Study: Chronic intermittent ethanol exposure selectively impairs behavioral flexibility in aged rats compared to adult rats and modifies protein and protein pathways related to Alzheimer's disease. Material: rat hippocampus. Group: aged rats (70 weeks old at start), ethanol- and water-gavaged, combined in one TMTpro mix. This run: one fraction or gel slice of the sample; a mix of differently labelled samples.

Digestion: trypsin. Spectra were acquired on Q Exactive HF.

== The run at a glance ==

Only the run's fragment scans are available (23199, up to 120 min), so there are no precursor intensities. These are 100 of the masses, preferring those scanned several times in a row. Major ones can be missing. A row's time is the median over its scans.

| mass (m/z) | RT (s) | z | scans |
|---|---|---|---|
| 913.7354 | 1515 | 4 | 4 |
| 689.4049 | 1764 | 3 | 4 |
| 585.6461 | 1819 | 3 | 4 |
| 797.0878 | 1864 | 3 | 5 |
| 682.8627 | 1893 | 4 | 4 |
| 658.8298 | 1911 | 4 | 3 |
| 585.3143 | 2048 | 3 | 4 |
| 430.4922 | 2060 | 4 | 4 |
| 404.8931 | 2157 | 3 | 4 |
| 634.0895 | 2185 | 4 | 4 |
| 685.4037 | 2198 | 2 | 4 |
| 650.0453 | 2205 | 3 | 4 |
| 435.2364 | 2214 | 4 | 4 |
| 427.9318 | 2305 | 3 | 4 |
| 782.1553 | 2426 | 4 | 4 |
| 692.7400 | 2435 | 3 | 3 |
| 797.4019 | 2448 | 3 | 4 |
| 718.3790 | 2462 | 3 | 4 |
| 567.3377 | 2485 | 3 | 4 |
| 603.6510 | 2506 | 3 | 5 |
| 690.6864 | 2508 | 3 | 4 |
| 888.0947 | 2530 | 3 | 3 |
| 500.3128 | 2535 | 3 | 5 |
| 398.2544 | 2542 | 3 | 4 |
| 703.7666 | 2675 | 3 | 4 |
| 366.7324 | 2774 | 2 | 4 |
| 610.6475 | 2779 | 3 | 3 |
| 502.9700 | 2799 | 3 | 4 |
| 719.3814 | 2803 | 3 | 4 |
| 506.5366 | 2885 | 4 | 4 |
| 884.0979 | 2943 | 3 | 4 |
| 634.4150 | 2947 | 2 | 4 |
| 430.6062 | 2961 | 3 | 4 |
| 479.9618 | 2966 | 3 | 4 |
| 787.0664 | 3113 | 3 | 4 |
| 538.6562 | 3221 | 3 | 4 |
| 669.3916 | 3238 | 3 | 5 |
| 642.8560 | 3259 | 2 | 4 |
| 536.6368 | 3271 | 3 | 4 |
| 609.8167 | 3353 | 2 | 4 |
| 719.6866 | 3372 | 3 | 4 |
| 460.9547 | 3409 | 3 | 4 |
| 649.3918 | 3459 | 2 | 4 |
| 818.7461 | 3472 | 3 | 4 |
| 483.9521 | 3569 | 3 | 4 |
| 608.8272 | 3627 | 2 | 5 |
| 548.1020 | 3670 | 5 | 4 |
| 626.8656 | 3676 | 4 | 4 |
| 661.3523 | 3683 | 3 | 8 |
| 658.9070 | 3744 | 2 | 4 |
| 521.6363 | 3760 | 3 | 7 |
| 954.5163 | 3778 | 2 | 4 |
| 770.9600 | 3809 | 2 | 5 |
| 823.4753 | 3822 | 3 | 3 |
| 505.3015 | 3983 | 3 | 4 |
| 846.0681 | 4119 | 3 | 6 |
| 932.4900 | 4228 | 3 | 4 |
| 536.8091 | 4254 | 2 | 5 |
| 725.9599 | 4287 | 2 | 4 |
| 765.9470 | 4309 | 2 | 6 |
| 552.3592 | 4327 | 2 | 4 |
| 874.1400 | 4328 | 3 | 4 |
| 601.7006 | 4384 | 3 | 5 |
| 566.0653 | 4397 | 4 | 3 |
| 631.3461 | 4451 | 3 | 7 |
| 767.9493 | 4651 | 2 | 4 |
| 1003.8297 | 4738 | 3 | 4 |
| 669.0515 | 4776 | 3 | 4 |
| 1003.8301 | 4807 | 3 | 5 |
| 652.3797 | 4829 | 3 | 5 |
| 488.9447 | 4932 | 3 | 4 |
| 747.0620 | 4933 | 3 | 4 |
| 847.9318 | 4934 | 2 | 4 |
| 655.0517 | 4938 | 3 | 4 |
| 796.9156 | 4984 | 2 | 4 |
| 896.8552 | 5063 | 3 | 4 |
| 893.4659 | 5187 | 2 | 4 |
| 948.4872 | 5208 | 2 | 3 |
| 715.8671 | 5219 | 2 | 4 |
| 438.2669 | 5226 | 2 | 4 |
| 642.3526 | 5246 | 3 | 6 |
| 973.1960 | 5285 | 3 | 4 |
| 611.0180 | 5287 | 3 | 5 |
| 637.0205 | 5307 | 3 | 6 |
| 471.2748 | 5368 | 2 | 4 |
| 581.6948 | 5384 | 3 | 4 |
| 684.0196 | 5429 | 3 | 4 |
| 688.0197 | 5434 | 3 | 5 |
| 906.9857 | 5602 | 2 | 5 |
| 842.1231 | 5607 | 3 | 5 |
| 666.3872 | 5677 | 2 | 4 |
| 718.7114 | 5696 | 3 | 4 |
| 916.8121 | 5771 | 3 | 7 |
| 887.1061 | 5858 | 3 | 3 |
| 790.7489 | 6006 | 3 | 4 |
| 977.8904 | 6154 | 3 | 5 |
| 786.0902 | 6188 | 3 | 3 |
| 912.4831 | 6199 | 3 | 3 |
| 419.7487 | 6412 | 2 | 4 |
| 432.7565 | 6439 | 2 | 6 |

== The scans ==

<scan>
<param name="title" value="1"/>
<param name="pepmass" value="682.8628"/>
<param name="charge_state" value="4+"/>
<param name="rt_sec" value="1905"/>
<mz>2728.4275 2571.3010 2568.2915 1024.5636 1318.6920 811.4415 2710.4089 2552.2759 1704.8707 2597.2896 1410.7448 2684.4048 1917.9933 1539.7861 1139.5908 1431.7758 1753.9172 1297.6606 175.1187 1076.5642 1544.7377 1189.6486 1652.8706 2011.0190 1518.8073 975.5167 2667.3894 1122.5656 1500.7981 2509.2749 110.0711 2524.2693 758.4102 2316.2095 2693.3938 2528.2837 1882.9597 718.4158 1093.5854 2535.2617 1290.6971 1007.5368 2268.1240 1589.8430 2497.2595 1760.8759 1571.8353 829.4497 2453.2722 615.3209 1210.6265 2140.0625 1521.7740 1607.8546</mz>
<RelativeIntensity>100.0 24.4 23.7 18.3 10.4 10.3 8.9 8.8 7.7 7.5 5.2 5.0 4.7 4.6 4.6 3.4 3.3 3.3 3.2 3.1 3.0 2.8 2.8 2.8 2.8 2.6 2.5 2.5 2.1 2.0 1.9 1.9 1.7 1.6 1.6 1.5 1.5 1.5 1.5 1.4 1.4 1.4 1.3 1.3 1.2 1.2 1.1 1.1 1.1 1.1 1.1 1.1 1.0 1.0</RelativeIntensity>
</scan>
Assignment: [+304.2071]-RQEGAETLELSADGRPVTTHTR (0.99)
Marked peaks:
ion	m/z
immonium H	110.0711
y1	175.1187
y5	615.3209
b3	718.4158
b4-NH3	758.4102
y7	811.4415
b5-NH3	829.4497
b6	975.5167
y9-NH3	1007.5368
y9	1024.5636
b7	1076.5642
y10-NH3	1122.5656
y10	1139.5908
b8	1189.6486
y11	1210.6265
a9	1290.6971
y12	1297.6606
b9	1318.6920
y13	1410.7448
b10	1431.7758
b11-H2O	1500.7981
b11	1518.8073
y14-H2O	1521.7740
y14	1539.7861
b12-H2O	1571.8353
b12	1589.8430
y15	1652.8706
b13	1704.8707
y16	1753.9172
y17	1882.9597
b15	1917.9933
y19	2011.0190
y20	2140.0625
y21	2268.1240
b19	2316.2095
b20	2453.2722
precursor	2728.4275

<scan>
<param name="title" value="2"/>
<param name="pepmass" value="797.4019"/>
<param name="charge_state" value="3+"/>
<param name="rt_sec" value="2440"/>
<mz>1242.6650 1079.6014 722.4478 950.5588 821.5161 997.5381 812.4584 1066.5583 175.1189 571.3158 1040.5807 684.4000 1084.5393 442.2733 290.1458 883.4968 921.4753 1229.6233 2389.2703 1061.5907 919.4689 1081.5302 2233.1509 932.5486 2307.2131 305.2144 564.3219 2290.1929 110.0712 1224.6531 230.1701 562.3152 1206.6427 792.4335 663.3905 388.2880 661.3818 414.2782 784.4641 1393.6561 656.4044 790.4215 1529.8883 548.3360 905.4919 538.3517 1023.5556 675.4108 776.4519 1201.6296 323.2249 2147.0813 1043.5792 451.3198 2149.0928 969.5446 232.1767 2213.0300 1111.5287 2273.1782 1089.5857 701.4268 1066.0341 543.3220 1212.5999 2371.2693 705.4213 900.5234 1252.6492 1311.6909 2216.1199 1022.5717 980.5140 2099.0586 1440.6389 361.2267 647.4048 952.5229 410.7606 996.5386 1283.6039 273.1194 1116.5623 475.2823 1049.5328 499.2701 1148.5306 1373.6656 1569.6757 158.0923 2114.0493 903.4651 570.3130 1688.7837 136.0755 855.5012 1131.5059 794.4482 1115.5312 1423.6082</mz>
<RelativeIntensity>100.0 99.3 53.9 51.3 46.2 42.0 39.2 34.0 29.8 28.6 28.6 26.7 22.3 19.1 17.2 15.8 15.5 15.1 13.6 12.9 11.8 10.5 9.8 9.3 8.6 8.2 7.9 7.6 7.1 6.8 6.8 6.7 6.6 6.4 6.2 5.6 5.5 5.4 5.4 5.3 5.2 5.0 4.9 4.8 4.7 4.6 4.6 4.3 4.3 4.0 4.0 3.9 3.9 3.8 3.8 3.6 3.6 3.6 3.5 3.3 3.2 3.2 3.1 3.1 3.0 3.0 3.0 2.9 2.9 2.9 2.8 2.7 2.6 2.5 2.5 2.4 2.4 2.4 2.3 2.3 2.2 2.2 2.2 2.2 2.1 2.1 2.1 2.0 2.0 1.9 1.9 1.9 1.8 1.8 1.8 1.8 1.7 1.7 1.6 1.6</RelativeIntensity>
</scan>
Assignment: [+304.2071]-HELQANC[+47.9847]YEEVK[+304.2071]DR (0.90)
Marked peaks:
ion	m/z
immonium H	110.0712
immonium Y	136.0755
y1-NH3	158.0923
y1	175.1189
y2-NH3	273.1194
y2	290.1458
cleaved tag	305.2144
a1	414.2782
b1	442.2733
b6 2+	499.2701
a2	543.3220
int(K[+304.2071]D)	548.3360
b2	571.3158
int(VK[+304.2071]D)	647.4048
a3	656.4044
b3	684.4000
y3-NH3	705.4213
y3	722.4478
int(EVK[+304.2071]D)	776.4519
a4	784.4641
b4-H2O	794.4482
b4	812.4584
y4	821.5161
a5	855.5012
b5	883.4968
y5-H2O	932.5486
y5	950.5588
a6	969.5446
b6-NH3	980.5140
b6	997.5381
y6-H2O	1061.5907
y6	1079.6014
b7-NH3	1131.5059
b7	1148.5306
y7-H2O	1224.6531
y7	1242.6650
y8	1393.6561
b9-NH3	1423.6082
b9	1440.6389
b10	1569.6757
y11-H2O	1688.7837

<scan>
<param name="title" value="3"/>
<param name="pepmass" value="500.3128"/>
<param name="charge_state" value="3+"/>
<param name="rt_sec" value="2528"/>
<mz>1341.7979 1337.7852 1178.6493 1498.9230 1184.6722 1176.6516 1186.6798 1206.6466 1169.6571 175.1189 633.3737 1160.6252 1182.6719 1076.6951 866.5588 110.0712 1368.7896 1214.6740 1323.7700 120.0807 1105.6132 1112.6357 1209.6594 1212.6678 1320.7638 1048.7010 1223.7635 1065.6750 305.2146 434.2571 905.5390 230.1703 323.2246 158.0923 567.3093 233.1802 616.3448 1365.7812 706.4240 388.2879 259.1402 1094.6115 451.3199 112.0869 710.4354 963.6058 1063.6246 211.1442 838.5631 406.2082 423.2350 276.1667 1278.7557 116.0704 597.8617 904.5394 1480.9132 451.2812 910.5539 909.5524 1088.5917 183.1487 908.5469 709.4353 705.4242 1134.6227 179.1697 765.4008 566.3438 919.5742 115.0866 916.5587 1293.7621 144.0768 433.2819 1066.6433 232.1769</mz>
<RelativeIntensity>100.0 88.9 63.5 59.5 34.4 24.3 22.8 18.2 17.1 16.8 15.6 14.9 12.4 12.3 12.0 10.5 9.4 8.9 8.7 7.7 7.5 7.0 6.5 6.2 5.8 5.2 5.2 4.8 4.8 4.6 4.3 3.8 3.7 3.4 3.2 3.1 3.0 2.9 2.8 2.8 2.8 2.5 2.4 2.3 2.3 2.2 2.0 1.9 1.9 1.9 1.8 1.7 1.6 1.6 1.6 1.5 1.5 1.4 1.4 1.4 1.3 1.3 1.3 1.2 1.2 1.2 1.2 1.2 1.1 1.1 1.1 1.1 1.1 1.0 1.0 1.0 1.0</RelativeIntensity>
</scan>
Assignment: [+304.2071]-EK[+304.2071]PLFTR (0.90)
Marked peaks:
ion	m/z
immonium R-NH3	112.0869
immonium F	120.0807
y1-NH3	158.0923
y1	175.1189
y2-NH3	259.1402
y2	276.1667
cleaved tag	305.2146
y3-NH3	406.2082
y3	423.2350
b1	434.2571
y5-NH3	616.3448
y5	633.3737
a2	838.5631
b2	866.5588
b3	963.6058
a4	1048.7010
y6	1065.6750
b4	1076.6951
b5	1223.7635
precursor	1498.9230

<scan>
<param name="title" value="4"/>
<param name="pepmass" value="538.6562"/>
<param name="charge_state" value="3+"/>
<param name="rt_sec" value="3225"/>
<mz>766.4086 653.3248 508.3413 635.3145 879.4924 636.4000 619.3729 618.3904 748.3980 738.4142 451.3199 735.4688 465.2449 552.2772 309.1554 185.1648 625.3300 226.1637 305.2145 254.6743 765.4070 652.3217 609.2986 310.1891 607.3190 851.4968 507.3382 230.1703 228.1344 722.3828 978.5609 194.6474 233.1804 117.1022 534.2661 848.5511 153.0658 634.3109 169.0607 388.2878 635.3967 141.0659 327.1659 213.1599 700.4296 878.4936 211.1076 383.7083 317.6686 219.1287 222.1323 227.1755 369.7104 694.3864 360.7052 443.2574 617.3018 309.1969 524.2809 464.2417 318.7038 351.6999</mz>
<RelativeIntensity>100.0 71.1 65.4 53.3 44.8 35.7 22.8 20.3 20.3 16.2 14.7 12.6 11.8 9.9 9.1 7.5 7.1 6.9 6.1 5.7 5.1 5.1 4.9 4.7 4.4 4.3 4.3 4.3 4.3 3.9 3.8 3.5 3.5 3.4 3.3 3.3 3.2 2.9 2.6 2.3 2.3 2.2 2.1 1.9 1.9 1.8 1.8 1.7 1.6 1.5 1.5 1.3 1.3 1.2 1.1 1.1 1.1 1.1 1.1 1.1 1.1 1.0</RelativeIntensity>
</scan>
Assignment: [+304.2071]-C[+57.0215]STILVQGK[+304.2071] (0.99)
Marked peaks:
ion	m/z
int(LV-CO)	185.1648
int(LV)	213.1599
y1 2+	226.1637
int(IL)	227.1755
int(VQ)	228.1344
y2 2+	254.6743
cleaved tag	305.2145
y3-NH3 2+	310.1891
y3 2+	318.7038
y1	451.3199
b1	465.2449
y2	508.3413
a2	524.2809
b2-H2O	534.2661
b2	552.2772
y3-H2O	618.3904
y3-NH3	619.3729
a3	625.3300
b3-H2O	635.3145
y3	636.4000
b3	653.3248
y4	735.4688
a4	738.4142
b4-H2O	748.3980
b4	766.4086
y5	848.5511
a5	851.4968
b5	879.4924
b6	978.5609

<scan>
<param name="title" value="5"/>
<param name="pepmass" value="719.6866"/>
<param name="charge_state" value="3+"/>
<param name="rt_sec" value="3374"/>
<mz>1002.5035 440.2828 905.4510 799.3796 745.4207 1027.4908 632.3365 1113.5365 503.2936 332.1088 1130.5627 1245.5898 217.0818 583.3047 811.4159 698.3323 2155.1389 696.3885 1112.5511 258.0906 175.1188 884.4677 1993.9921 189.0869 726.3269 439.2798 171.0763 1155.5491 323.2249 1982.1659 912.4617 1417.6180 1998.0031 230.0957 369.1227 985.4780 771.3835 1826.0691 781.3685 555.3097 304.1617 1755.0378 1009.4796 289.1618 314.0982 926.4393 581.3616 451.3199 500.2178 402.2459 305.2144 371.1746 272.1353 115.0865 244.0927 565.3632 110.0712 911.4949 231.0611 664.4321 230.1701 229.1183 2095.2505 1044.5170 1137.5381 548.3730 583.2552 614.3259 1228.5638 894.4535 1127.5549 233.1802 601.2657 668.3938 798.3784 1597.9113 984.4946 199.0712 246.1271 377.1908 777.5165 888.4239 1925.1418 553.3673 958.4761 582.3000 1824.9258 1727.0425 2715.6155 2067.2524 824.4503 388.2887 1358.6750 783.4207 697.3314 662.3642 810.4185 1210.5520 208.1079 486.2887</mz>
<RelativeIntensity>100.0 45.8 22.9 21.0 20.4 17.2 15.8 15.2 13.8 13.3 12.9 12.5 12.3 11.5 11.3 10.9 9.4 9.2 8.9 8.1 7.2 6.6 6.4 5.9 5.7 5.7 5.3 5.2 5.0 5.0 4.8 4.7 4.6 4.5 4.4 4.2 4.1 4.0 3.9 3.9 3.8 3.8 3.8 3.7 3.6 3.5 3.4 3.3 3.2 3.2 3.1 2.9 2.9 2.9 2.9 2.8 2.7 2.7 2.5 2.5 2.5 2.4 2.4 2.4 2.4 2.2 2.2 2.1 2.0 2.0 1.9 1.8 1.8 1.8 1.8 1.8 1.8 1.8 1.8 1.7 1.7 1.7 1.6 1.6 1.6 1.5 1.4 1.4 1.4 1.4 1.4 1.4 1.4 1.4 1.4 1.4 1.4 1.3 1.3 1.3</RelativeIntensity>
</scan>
Assignment: [+304.2071]-TDDYLDQPC[+57.0215]LETINR (0.99)
Marked peaks:
ion	m/z
y1	175.1188
int(LD)	229.1183
int(PC[+57.0215]-CO)	230.0957
int(DD)	231.0611
int(DQ)	244.0927
int(PC[+57.0215])	258.0906
y2-NH3	272.1353
y2	289.1618
cleaved tag	305.2144
int(PC[+57.0215]L)	371.1746
y3	402.2459
int(PC[+57.0215]LE)	500.2178
y4	503.2936
int(PC[+57.0215]LET)	601.2657
y5-H2O	614.3259
y5	632.3365
y6	745.4207
a4	771.3835
b4-H2O	781.3685
b4	799.3796
a5	884.4677
y7-NH3	888.4239
b5-H2O	894.4535
y7	905.4510
b5	912.4617
y8-H2O	984.4946
y8-NH3	985.4780
y8	1002.5035
b6-H2O	1009.4796
b6	1027.4908
y9-H2O	1112.5511
y9-NH3	1113.5365
a7	1127.5549
y9	1130.5627
b7-H2O	1137.5381
b7	1155.5491
y10-NH3	1228.5638
y10	1245.5898
y11	1358.6750

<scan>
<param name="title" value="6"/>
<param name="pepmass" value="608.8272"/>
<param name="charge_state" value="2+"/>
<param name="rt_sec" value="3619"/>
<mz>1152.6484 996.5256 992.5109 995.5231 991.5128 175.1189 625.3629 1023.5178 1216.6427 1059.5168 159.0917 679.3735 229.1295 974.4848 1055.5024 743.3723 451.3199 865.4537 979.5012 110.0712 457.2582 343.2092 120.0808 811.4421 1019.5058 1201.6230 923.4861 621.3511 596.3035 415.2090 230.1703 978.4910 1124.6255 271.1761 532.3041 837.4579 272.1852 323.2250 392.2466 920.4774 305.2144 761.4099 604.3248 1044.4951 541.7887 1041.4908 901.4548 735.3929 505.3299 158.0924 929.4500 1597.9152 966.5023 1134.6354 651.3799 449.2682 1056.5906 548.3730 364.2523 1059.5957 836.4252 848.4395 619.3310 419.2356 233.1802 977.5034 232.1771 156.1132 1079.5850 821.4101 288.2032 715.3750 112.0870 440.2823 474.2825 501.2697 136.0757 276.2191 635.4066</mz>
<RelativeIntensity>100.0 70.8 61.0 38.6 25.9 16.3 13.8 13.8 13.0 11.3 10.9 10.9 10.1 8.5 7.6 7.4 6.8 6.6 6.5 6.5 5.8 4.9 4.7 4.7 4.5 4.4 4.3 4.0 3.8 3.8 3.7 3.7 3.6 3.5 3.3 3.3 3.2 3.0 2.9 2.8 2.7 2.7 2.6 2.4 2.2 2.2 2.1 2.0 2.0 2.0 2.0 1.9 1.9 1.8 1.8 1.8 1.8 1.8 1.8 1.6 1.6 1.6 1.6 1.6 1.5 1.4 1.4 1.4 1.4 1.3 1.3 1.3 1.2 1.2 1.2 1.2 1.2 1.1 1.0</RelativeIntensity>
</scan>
Assignment: [+304.2071]-SGM[+15.9949]FWLR (0.90)
Marked peaks:
ion	m/z
immonium R-NH3	112.0870
immonium F	120.0808
y1-NH3	158.0924
immonium W	159.0917
y1	175.1189
y2-NH3	271.1761
y2	288.2032
cleaved tag	305.2144
a1	364.2523
b1	392.2466
b2	449.2682
y3-NH3	457.2582
y3	474.2825
b3-CH4SO	532.3041
b3	596.3035
y4-NH3	604.3248
y4	621.3511
b4-CH4SO	679.3735
a4	715.3750
b4	743.3723
y6-CH4SO	761.4099
b5-CH4SO	865.4537
a5	901.4548
b5	929.4500
precursor	1216.6427

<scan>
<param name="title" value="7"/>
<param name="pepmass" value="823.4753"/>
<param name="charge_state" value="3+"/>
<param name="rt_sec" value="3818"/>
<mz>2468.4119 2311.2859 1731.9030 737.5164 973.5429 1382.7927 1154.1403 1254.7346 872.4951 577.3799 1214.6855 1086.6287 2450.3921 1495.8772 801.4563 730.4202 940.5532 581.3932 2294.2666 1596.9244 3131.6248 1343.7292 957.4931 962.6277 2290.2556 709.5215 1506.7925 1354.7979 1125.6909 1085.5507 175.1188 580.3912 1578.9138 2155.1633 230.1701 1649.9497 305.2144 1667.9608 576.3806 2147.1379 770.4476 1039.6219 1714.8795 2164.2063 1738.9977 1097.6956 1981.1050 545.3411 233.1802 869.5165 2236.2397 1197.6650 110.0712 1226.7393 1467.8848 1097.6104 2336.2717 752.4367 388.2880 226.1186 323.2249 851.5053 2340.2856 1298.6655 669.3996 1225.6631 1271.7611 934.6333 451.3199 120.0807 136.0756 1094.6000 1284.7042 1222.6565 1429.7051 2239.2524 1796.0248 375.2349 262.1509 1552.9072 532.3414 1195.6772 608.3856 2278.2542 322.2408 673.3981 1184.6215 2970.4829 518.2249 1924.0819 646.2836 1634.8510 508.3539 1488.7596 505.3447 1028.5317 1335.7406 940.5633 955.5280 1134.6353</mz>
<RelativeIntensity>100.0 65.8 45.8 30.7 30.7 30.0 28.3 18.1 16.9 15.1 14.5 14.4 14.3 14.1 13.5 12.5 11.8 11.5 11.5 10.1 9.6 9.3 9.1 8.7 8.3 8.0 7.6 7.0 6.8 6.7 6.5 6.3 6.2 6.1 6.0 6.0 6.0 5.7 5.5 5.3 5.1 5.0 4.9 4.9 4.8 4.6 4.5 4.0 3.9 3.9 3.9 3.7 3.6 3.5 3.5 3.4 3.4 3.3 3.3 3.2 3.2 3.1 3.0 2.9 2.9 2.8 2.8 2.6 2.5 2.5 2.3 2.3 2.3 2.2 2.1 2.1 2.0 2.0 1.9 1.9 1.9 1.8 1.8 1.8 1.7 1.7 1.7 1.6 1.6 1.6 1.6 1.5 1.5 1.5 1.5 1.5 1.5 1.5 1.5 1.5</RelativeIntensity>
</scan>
Assignment: [+304.2071]-K[+304.2071]PQYEQLTAAGQGILSR (0.99)
Marked peaks:
ion	m/z
immonium Y	136.0756
y1	175.1188
int(PQ)	226.1186
y2	262.1509
cleaved tag	305.2144
y3	375.2349
int(PQYE)	518.2249
y5	545.3411
int(PQYEQ)	646.2836
y6	673.3981
a1	709.5215
y7	730.4202
b1	737.5164
y8	801.4563
y9	872.4951
a3	934.6333
y10-H2O	955.5280
b3	962.6277
y10	973.5429
y11	1086.6287
a4	1097.6956
b4	1125.6909
y12-NH3	1197.6650
y12	1214.6855
a5	1226.7393
b5	1254.7346
y13	1343.7292
a6	1354.7979
b6	1382.7927
a7	1467.8848
b7	1495.8772
y14	1506.7925
b8-H2O	1578.9138
b8	1596.9244
y15	1634.8510
b9-H2O	1649.9497
b9	1667.9608
y16-NH3	1714.8795
y16	1731.9030
b10	1738.9977
b11	1796.0248
b12	1924.0819
b13	1981.1050
precursor	2468.4119

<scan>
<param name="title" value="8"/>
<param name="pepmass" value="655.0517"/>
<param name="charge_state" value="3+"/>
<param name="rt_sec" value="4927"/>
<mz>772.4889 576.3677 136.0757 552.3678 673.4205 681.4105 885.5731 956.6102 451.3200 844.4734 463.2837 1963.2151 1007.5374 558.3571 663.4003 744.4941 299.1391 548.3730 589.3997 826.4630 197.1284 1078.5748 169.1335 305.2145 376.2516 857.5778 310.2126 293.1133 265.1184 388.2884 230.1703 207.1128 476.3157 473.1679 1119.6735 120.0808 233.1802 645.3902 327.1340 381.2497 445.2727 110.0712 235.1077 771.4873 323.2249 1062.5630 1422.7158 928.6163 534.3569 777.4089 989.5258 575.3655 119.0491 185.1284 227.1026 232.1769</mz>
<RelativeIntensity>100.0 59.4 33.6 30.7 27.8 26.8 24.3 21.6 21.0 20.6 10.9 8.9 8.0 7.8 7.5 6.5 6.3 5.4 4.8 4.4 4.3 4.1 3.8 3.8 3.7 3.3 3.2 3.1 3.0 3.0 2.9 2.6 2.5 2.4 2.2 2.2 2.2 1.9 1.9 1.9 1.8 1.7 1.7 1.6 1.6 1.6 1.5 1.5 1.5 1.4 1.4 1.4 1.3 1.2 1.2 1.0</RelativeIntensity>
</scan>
Assignment: [+304.2071]-ASIPVIAYYETK[+304.2071] (0.99)
Marked peaks:
ion	m/z
immonium Y	136.0757
int(PV-CO)	169.1335
int(IA)	185.1284
int(PV)	197.1284
int(AY-CO)	207.1128
int(AY)	235.1077
int(YE-CO)	265.1184
int(YE)	293.1133
int(YY-CO)	299.1391
cleaved tag	305.2145
int(IPV)	310.2126
int(YY)	327.1340
b1	376.2516
int(PVIA)	381.2497
b2-H2O	445.2727
y1	451.3200
b2	463.2837
y2-H2O	534.3569
a3	548.3730
y2	552.3678
b3-H2O	558.3571
b3	576.3677
y3-H2O	663.4003
b4	673.4205
y3	681.4105
a5	744.4941
b5	772.4889
y4-H2O	826.4630
y4	844.4734
a6	857.5778
b6	885.5731
a7	928.6163
b7	956.6102
y5-H2O	989.5258
y5	1007.5374
y6	1078.5748
b8	1119.6735

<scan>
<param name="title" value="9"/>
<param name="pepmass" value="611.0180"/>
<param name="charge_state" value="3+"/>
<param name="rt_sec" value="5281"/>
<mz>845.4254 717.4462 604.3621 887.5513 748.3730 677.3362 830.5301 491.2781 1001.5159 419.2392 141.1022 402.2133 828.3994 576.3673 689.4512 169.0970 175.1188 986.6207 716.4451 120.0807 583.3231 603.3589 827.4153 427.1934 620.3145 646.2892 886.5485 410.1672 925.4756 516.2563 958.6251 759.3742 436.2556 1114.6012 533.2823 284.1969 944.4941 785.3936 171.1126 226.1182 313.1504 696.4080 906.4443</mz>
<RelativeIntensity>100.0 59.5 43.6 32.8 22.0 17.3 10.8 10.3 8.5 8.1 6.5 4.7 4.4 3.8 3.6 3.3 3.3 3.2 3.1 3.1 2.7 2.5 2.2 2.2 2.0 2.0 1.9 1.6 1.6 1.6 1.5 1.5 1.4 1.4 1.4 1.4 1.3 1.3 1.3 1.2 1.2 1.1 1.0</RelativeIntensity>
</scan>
Assignment: [+304.2071]-DALLLGVPAGSNPFR (0.99)
Marked peaks:
ion	m/z
immonium F	120.0807
int(PA-CO)	141.1022
int(PA)	169.0970
int(LG)	171.1126
y1	175.1188
int(PAG)	226.1182
int(LLG)	284.1969
int(PAGS)	313.1504
y3-NH3	402.2133
y3	419.2392
int(PAGSN)	427.1934
b2	491.2781
y4-NH3	516.2563
y4	533.2823
a3	576.3673
b3	604.3621
y5	620.3145
y6	677.3362
a4	689.4512
b4	717.4462
y7	748.3730
y8-H2O	827.4153
y8-NH3	828.3994
b5	830.5301
y8	845.4254
b6	887.5513
y9	944.4941
a7	958.6251
b7	986.6207
y10	1001.5159
y11	1114.6012
Apparently also in the isolation window: [+304.2071]-MFLNDFLNDQNR (3+), giving b2 583.3231, y5 646.2892, b3 696.4080, y6 759.3742, y7 906.4443, b5 925.4756

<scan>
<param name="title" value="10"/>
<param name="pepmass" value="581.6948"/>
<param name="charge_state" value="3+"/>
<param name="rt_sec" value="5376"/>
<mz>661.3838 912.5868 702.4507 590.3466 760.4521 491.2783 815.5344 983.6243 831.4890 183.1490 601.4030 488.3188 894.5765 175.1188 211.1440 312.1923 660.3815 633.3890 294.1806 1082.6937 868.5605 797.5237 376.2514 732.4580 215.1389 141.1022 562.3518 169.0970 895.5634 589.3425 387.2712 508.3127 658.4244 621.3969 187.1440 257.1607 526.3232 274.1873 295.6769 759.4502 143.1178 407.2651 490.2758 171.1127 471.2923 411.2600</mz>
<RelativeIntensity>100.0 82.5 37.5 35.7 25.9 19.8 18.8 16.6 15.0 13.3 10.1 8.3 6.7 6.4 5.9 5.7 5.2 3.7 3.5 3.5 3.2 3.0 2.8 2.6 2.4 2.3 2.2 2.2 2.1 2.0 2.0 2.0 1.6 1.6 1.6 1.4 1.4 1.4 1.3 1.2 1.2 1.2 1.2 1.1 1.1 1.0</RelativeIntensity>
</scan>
Assignment: [+304.2071]-ADVAVAPLTITLVR (0.99)
Marked peaks:
ion	m/z
int(AP-CO)	141.1022
int(VA-CO)	143.1178
int(AP)	169.0970
int(VA)	171.1127
y1	175.1188
int(PL-CO)	183.1490
int(LT-CO)	187.1440
int(PL)	211.1440
int(LT)	215.1389
y2-NH3	257.1607
y2	274.1873
int(PLT-H2O)	294.1806
int(PLT)	312.1923
b1	376.2514
y3	387.2712
y4-NH3	471.2923
y4	488.3188
b2	491.2783
int(PLTIT)	526.3232
a3	562.3518
b3	590.3466
y5	601.4030
a4	633.3890
b4	661.3838
y6	702.4507
a5	732.4580
b5	760.4521
y7-H2O	797.5237
y7	815.5344
b6	831.4890
y8-H2O	894.5765
y8-NH3	895.5634
y8	912.5868
y9	983.6243
y10	1082.6937

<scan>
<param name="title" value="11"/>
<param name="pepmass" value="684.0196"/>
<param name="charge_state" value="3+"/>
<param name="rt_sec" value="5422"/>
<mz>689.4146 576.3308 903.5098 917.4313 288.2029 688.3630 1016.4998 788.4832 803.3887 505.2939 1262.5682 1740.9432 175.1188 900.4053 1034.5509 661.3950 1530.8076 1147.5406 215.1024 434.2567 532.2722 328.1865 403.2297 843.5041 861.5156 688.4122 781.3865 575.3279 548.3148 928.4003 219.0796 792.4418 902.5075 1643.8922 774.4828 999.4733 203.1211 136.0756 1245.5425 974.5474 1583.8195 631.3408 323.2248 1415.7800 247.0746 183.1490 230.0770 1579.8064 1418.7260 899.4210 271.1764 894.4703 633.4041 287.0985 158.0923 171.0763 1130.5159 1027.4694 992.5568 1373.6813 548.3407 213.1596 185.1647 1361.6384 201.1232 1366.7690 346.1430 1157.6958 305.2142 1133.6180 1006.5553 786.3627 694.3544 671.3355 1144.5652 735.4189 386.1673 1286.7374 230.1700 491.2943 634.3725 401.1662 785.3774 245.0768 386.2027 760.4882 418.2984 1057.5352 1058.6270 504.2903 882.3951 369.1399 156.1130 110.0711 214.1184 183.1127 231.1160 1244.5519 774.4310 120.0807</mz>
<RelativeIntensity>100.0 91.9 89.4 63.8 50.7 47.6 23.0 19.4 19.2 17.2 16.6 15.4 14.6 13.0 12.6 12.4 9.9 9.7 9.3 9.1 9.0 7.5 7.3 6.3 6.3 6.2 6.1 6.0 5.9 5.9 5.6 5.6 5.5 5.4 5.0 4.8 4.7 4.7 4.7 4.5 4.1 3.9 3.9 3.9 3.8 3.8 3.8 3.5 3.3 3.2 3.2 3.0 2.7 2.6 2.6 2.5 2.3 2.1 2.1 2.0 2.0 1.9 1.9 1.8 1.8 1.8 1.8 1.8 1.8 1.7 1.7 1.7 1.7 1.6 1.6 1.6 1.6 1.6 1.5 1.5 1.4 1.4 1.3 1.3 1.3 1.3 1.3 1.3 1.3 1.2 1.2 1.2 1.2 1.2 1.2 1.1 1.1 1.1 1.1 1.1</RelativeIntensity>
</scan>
Assignment: [+304.2071]-EAALVDMVNDGVEDLR (0.99)
Marked peaks:
ion	m/z
y1-NH3	158.0923
y1	175.1188
int(LV-CO)	185.1647
int(MV-CO)	203.1211
int(LV)	213.1596
int(VN)	214.1184
int(VD)	215.1024
int(DM-CO)	219.0796
int(ND)	230.0770
int(MV)	231.1160
int(ED)	245.0768
int(DM)	247.0746
y2-NH3	271.1764
int(NDG)	287.0985
y2	288.2029
cleaved tag	305.2142
int(LVD)	328.1865
int(VDM)	346.1430
int(VNDG)	386.1673
y3-NH3	386.2027
int(DGVE)	401.1662
y3	403.2297
b1	434.2567
b2	505.2939
y4	532.2722
a3	548.3407
b3	576.3308
y5	631.3408
y6-NH3	671.3355
y6	688.3630
b4	689.4146
a5	760.4882
y7-H2O	785.3774
y7-NH3	786.3627
b5	788.4832
y7	803.3887
y8-H2O	899.4210
y8-NH3	900.4053
b6	903.5098
y8	917.4313
y9-NH3	999.4733
a7	1006.5553
y9	1016.4998
b7	1034.5509
y10-NH3	1130.5159
b8	1133.6180
y10	1147.5406
y11-H2O	1244.5519
y11-NH3	1245.5425
y11	1262.5682
y12	1361.6384

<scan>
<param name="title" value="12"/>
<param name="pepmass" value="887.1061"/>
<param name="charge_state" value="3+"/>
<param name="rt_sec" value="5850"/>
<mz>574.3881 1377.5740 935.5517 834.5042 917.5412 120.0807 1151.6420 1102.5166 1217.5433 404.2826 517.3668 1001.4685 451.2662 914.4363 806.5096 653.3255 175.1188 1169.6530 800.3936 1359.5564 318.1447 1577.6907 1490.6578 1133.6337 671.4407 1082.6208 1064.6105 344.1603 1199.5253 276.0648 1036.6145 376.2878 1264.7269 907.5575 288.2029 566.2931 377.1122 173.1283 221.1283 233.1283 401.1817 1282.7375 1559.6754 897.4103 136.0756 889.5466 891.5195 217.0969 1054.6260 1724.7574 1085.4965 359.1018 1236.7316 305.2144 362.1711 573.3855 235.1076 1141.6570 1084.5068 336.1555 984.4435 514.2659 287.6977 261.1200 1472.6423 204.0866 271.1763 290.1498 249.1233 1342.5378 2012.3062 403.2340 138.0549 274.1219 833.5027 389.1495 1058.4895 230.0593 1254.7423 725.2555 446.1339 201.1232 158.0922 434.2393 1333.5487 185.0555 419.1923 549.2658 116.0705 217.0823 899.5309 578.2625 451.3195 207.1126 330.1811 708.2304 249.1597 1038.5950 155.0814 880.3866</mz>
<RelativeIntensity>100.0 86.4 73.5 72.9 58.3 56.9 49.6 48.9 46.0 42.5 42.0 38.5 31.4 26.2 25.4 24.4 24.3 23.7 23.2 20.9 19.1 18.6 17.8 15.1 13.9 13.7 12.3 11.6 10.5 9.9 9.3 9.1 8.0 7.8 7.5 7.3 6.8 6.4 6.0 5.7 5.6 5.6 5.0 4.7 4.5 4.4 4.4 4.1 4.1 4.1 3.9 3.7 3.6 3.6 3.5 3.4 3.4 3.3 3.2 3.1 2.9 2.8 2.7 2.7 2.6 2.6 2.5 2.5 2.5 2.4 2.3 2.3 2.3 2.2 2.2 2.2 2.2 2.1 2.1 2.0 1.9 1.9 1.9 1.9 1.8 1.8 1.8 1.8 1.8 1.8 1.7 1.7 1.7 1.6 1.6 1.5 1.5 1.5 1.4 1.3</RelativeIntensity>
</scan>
Assignment: [+304.2071]-VLGPYTFSIC[+57.0215]DTSNFSDYIR (0.99)
Marked peaks:
ion	m/z
immonium F	120.0807
immonium Y	136.0756
int(GP)	155.0814
y1-NH3	158.0922
int(SI-CO)	173.1283
y1	175.1188
int(SI)	201.1232
int(FS-CO)	207.1126
int(DT)	217.0823
int(FS-H2O)	217.0969
int(TF-CO)	221.1283
int(FS)	235.1076
int(TF)	249.1233
y2-NH3	271.1763
int(IC[+57.0215])	274.1219
int(C[+57.0215]D)	276.0648
y2	288.2029
cleaved tag	305.2144
int(GPY)	318.1447
int(TFS)	336.1555
int(PYT-H2O)	344.1603
int(C[+57.0215]DT-H2O)	359.1018
int(PYT)	362.1711
a1	376.2878
int(C[+57.0215]DT)	377.1122
int(IC[+57.0215]D)	389.1495
b1	404.2826
int(GPYT)	419.1923
y3-NH3	434.2393
y3	451.2662
b2	517.3668
y4-NH3	549.2658
y4	566.2931
b3	574.3881
y5	653.3255
b4	671.4407
y6	800.3936
a5	806.5096
b5	834.5042
y7-NH3	897.4103
a6	907.5575
y7	914.4363
b6-H2O	917.5412
b6	935.5517
y8-NH3	984.4435
y8	1001.4685
a7	1054.6260
b7-H2O	1064.6105
b7	1082.6208
y9-H2O	1084.5068
y9-NH3	1085.4965
y9	1102.5166
a8	1141.6570
b8-H2O	1151.6420
b8	1169.6530
y10-H2O	1199.5253
y10	1217.5433
a9	1254.7423
b9-H2O	1264.7269
b9	1282.7375
y11-H2O	1359.5564
y11	1377.5740
y12-H2O	1472.6423
y12	1490.6578
y13-H2O	1559.6754
y13	1577.6907
y14	1724.7574

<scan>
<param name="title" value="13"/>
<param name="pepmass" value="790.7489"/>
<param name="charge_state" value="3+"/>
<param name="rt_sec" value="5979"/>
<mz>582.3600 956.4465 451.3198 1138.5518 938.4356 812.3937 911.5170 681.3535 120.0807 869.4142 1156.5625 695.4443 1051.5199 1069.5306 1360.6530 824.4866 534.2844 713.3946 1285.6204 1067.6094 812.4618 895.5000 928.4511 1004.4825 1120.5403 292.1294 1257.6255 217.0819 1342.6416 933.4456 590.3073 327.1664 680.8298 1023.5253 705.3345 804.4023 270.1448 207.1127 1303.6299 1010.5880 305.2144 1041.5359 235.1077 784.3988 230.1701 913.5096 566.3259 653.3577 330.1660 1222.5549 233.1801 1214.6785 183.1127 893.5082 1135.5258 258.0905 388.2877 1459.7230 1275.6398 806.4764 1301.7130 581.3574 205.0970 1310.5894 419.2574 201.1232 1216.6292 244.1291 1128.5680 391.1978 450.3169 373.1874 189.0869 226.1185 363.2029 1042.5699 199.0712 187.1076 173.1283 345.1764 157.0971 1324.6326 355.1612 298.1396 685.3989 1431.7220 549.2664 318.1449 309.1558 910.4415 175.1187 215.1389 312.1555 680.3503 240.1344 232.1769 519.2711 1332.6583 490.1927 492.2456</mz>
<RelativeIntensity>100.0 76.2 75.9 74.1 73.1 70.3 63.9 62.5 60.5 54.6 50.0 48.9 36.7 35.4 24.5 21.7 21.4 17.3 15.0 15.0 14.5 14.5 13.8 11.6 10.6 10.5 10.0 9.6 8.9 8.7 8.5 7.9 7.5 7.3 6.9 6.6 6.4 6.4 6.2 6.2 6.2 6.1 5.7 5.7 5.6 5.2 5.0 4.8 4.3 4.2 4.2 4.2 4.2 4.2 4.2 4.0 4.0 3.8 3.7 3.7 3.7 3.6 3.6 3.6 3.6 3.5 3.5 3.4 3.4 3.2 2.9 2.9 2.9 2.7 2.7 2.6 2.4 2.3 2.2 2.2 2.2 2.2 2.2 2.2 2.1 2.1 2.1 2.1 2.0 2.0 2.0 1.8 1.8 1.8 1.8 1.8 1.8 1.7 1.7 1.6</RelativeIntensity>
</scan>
Assignment: [+304.2071]-NDFMGSLSFGVSELMK[+304.2071] (0.99)
Marked peaks:
ion	m/z
immonium F	120.0807
int(GV)	157.0971
int(SL-CO)	173.1283
int(SL-H2O)	183.1127
int(VS)	187.1076
int(SE-CO)	189.0869
int(SE-H2O)	199.0712
int(SL)	201.1232
int(FG)	205.0970
int(SF-CO)	207.1127
int(SE)	217.0819
int(GVS-H2O)	226.1185
int(SF)	235.1077
int(GVS)	244.1291
int(SFG)	292.1294
cleaved tag	305.2144
int(SEL-H2O)	312.1555
int(SEL)	330.1660
int(GSLS)	345.1764
int(SFGV)	391.1978
b1	419.2574
y1	451.3198
b2	534.2844
y2	582.3600
a3	653.3577
b3	681.3535
y3	695.4443
a4	784.3988
y4-H2O	806.4764
b4	812.3937
y4	824.4866
b5	869.4142
y5-H2O	893.5082
y5	911.5170
a6	928.4511
b6-H2O	938.4356
b6	956.4465
y6	1010.5880
a7	1041.5359
b7-H2O	1051.5199
y7	1067.6094
b7	1069.5306
a8	1128.5680
b8-H2O	1138.5518
b8	1156.5625
y8	1214.6785
a9	1275.6398
b9-H2O	1285.6204
y9	1301.7130
b9	1303.6299
a10	1332.6583
b10-H2O	1342.6416
b10	1360.6530
a11	1431.7220
b11	1459.7230

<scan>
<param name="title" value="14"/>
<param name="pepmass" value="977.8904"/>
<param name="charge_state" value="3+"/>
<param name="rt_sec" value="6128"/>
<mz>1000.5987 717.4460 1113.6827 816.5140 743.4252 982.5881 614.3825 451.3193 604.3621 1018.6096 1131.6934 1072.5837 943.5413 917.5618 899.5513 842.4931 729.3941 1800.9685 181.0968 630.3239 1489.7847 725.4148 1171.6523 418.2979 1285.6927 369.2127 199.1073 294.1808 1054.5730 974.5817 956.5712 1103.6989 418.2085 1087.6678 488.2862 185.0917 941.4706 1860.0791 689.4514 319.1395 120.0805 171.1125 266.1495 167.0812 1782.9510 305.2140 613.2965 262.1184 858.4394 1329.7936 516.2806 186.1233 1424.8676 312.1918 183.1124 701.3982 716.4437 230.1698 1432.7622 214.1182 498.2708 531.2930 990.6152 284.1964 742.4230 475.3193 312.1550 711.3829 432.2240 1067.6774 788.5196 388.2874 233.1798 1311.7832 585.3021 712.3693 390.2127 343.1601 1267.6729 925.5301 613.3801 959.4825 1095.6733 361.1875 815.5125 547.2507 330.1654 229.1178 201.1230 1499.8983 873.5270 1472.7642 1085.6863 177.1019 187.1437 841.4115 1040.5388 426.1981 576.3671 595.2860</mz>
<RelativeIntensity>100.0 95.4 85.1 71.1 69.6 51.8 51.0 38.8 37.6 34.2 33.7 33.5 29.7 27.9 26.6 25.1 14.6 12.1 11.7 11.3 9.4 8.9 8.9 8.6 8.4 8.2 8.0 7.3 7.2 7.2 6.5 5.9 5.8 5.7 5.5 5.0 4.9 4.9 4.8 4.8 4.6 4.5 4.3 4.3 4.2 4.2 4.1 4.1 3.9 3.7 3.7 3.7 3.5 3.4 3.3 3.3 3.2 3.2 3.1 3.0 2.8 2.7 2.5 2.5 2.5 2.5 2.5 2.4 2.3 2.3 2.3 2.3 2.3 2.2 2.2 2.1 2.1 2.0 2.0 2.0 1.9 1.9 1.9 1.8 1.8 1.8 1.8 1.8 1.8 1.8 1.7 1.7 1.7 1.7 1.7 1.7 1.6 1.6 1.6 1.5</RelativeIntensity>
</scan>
Assignment: [+304.2071]-LGEIVTTIPTIGFNVETVEYK[+304.2071] (0.99)
Marked peaks:
ion	m/z
immonium F	120.0805
int(IG)	171.1125
int(PT-H2O)	181.0968
int(VT-H2O)	183.1124
int(NV-CO)	186.1233
int(PT)	199.1073
int(VT)	201.1230
int(NV)	214.1182
int(VE)	229.1178
int(FN)	262.1184
int(TIP-H2O)	294.1808
cleaved tag	305.2140
int(VET-H2O)	312.1550
int(TIP)	312.1918
int(GFN)	319.1395
int(VET)	330.1654
int(NVE)	343.1601
int(FNV)	361.1875
int(PTIG)	369.2127
int(GFNV)	418.2085
b1	418.2979
int(IGFN)	432.2240
y1	451.3193
b2	475.3193
int(PTIGF)	516.2806
a3	576.3671
b3	604.3621
y2	614.3825
int(PTIGFN)	630.3239
a4	689.4514
b4	717.4460
y3-H2O	725.4148
y3	743.4252
a5	788.5196
b5	816.5140
y4	842.4931
b6-H2O	899.5513
b6	917.5618
y5-H2O	925.5301
y5	943.5413
a7	990.6152
b7-H2O	1000.5987
b7	1018.6096
y6-H2O	1054.5730
y6	1072.5837
a8	1103.6989
b8-H2O	1113.6827
b8	1131.6934
y7	1171.6523
y8-H2O	1267.6729
y8	1285.6927
b10-H2O	1311.7832
b10	1329.7936
b11-H2O	1424.8676
y9	1432.7622
y10-NH3	1472.7642
y10	1489.7847
b12	1499.8983
y13-H2O	1782.9510
y13	1800.9685
b15	1860.0791

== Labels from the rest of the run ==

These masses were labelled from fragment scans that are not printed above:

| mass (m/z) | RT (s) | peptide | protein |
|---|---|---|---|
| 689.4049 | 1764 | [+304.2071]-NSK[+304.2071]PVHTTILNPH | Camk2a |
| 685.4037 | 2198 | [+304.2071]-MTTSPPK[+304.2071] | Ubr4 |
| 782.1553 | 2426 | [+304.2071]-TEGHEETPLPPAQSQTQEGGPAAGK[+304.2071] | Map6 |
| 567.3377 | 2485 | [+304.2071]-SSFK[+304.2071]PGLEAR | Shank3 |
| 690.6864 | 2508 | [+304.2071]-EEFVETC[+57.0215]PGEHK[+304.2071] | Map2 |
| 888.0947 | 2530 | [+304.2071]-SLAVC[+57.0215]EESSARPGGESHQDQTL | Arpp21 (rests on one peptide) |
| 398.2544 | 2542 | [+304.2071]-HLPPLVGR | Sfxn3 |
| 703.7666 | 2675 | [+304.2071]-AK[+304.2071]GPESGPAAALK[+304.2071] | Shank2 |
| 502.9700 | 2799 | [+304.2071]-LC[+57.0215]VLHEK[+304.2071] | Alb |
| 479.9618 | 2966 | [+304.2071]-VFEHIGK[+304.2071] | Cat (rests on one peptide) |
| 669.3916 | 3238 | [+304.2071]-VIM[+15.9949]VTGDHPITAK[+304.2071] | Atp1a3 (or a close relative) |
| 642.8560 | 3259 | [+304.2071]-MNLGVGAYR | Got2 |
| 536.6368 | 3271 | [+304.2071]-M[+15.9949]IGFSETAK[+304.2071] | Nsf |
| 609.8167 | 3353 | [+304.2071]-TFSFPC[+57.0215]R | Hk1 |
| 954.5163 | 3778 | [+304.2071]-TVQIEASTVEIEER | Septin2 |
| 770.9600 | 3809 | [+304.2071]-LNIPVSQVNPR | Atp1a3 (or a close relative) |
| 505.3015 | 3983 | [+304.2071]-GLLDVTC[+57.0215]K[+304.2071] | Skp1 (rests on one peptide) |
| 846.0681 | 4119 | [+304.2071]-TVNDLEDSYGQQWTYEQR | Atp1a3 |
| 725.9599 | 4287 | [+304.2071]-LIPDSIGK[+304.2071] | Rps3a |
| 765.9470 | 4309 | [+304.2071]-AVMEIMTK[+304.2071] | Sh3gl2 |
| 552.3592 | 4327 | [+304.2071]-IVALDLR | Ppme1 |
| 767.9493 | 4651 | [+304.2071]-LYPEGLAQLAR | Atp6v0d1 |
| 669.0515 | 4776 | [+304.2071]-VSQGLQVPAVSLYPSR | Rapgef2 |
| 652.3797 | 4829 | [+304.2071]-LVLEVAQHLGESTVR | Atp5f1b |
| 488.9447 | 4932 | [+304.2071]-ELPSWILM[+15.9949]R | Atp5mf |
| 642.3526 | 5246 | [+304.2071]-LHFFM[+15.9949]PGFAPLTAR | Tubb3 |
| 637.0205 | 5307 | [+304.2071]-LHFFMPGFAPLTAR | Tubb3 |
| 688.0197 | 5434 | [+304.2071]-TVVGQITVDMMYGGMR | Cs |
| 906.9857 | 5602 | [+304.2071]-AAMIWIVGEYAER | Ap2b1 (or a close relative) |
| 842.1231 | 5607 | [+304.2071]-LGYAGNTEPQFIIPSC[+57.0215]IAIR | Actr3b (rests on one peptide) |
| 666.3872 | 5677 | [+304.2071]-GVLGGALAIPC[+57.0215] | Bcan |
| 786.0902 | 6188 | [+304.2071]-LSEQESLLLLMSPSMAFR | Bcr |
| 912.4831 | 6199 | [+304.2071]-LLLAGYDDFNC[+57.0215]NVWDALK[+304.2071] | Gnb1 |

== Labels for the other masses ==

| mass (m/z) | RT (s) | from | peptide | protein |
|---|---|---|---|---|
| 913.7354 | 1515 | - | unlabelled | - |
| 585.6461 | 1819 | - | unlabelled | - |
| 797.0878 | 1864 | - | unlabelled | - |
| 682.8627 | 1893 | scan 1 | [+304.2071]-RQEGAETLELSADGRPVTTHTR | Slc17a7 |
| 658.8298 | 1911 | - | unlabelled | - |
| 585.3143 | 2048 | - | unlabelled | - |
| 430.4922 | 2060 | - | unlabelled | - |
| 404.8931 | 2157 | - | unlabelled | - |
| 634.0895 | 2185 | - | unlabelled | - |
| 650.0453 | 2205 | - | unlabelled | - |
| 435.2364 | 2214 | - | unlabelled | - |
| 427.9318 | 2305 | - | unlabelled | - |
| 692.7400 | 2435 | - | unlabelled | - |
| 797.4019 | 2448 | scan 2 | [+304.2071]-HELQANC[+47.9847]YEEVK[+304.2071]DR | Cfl1 |
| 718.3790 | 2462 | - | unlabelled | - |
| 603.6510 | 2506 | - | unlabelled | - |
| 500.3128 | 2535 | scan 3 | [+304.2071]-EK[+304.2071]PLFTR | Magi2 |
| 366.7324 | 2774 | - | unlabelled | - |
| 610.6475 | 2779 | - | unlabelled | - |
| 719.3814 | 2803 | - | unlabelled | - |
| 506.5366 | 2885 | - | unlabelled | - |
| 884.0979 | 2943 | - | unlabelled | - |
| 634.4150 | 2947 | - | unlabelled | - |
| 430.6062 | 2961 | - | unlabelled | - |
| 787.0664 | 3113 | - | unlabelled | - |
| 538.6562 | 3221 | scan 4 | [+304.2071]-C[+57.0215]STILVQGK[+304.2071] | Atp1a2 |
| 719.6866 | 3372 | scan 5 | [+304.2071]-TDDYLDQPC[+57.0215]LETINR | Gdi1 |
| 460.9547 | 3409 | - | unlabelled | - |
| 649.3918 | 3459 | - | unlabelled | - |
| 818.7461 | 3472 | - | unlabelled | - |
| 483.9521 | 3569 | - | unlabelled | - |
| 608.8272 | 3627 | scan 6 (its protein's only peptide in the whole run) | [+304.2071]-SGM[+15.9949]FWLR | Uqcrc1 (rests on one peptide) |
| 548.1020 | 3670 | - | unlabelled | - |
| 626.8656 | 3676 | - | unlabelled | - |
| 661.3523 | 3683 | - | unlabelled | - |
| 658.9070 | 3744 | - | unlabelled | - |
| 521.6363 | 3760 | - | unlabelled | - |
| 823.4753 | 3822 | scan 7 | [+304.2071]-K[+304.2071]PQYEQLTAAGQGILSR | Dst |
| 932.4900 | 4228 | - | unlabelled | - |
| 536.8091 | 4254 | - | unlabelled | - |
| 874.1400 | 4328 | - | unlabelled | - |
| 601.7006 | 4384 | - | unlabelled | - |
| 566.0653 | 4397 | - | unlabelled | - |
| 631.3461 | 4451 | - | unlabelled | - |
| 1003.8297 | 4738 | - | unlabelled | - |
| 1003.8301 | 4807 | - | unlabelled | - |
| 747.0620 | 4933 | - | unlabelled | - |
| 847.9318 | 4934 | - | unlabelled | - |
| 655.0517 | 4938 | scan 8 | [+304.2071]-ASIPVIAYYETK[+304.2071] | Ak5 |
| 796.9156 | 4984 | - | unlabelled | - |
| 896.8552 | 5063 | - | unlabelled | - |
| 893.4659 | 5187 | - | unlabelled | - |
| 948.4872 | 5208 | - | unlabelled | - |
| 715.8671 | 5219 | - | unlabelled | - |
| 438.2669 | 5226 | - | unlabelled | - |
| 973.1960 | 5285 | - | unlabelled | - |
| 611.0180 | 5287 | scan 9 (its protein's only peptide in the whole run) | [+304.2071]-DALLLGVPAGSNPFR | Gng10 (rests on one peptide) |
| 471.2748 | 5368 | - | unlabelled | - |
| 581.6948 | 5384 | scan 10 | [+304.2071]-ADVAVAPLTITLVR | Gria1 |
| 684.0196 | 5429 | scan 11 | [+304.2071]-EAALVDMVNDGVEDLR | Gstp1 |
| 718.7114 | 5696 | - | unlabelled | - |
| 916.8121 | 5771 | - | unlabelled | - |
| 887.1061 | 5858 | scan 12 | [+304.2071]-VLGPYTFSIC[+57.0215]DTSNFSDYIR | Uba1 |
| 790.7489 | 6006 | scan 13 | [+304.2071]-NDFMGSLSFGVSELMK[+304.2071] | Prkca |
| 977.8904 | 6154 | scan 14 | [+304.2071]-LGEIVTTIPTIGFNVETVEYK[+304.2071] | Arf1 (or a close relative) |
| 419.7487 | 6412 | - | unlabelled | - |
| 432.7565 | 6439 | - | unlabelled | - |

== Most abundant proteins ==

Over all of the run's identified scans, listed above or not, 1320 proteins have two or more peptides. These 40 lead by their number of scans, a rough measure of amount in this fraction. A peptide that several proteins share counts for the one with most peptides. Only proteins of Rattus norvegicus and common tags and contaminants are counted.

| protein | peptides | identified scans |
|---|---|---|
| Sodium/potassium-transporting ATPase subunit alpha-3 (Atp1a3, P06687) | 25 | 79 |
| Spectrin alpha chain, non-erythrocytic 1 (Sptan1, P16086) | 34 | 61 |
| Myelin proteolipid protein (Plp1, P60203) | 9 | 58 |
| Tubulin beta-2A chain (Tubb2a, P85108) | 20 | 57 |
| Actin, cytoplasmic 2 (Actg1, P63259) | 10 | 47 |
| Tubulin alpha-1A chain (Tuba1a, P68370) (or a close relative) | 23 | 39 |
| Spectrin beta chain (Sptbn1, A6JQC5) | 16 | 39 |
| Clathrin heavy chain 1 (Cltc, P11442) | 26 | 38 |
| Glyceraldehyde-3-phosphate dehydrogenase (Gapdh, P04797) | 11 | 37 |
| Microtubule-associated protein 1B (Map1b, P15205) | 23 | 35 |
| 14-3-3 protein zeta/delta (Ywhaz, P63102) | 3 | 33 |
| Microtubule-associated protein 2 (Map2, P15146) | 17 | 32 |
| AP-2 complex subunit beta (Ap2b1, P62944) | 16 | 32 |
| Microtubule-associated protein 1A (Map1a, P34926) | 17 | 31 |
| Plectin (Plec, P30427) | 20 | 28 |
| ATP synthase F(1) complex catalytic subunit beta, mitochondrial (Atp5f1b, P10719) | 12 | 28 |
| Vesicle-fusing ATPase (Nsf, Q9QUL6) | 10 | 27 |
| Phosphatidylethanolamine-binding protein 1 (Pebp1, P31044) | 9 | 27 |
| Calcium/calmodulin-dependent protein kinase type II subunit alpha (Camk2a, P11275) | 11 | 26 |
| ATP-dependent 6-phosphofructokinase (Pfkm, A0A0G2KBC7) | 7 | 26 |
| Phosphoglycerate kinase 1 (Pgk1, P16617) | 8 | 25 |
| Heat shock protein HSP 90-beta (Hsp90ab1, P34058) | 11 | 24 |
| Citrate synthase, mitochondrial (Cs, Q8VHF5) | 8 | 24 |
| Isocitrate dehydrogenase [NAD] subunit alpha, mitochondrial (Idh3a, Q99NA5) | 8 | 24 |
| Cytoplasmic dynein 1 heavy chain 1 (Dync1h1, P38650) | 17 | 22 |
| Pyruvate kinase PKM (Pkm, P11980) | 14 | 22 |
| Guanine nucleotide-binding protein G(I)/G(S)/G(T) subunit beta-1 (Gnb1, P54311) | 13 | 22 |
| 2',3'-cyclic-nucleotide 3'-phosphodiesterase (Cnp, P13233) | 12 | 22 |
| Spectrin beta chain, non-erythrocytic 2 (Sptbn2, Q9QWN8) | 17 | 21 |
| Dynamin-1 (Dnm1, P21575) | 15 | 21 |
| Microtubule-associated protein 6 (Map6, Q63560) | 12 | 21 |
| Aspartate aminotransferase, mitochondrial (Got2, P00507) | 10 | 21 |
| Glutamate receptor 2 (Gria2, P19491) | 9 | 21 |
| Endophilin-A1 (Sh3gl2, O35179) | 9 | 20 |
| Heat shock cognate 71 kDa protein (Hspa8, P63018) | 17 | 19 |
| Ankyrin 2 (Ank2, A0A0G2KAS9) | 13 | 18 |
| Syntaxin-binding protein 1 (Stxbp1, P61765) | 11 | 18 |
| Sodium/potassium-transporting ATPase subunit beta-1 (Atp1b1, P07340) | 9 | 18 |
| Hemoglobin subunit beta-1 (Hbb, P02091) | 9 | 18 |
| 14-3-3 protein gamma (Ywhag, P61983) | 7 | 18 |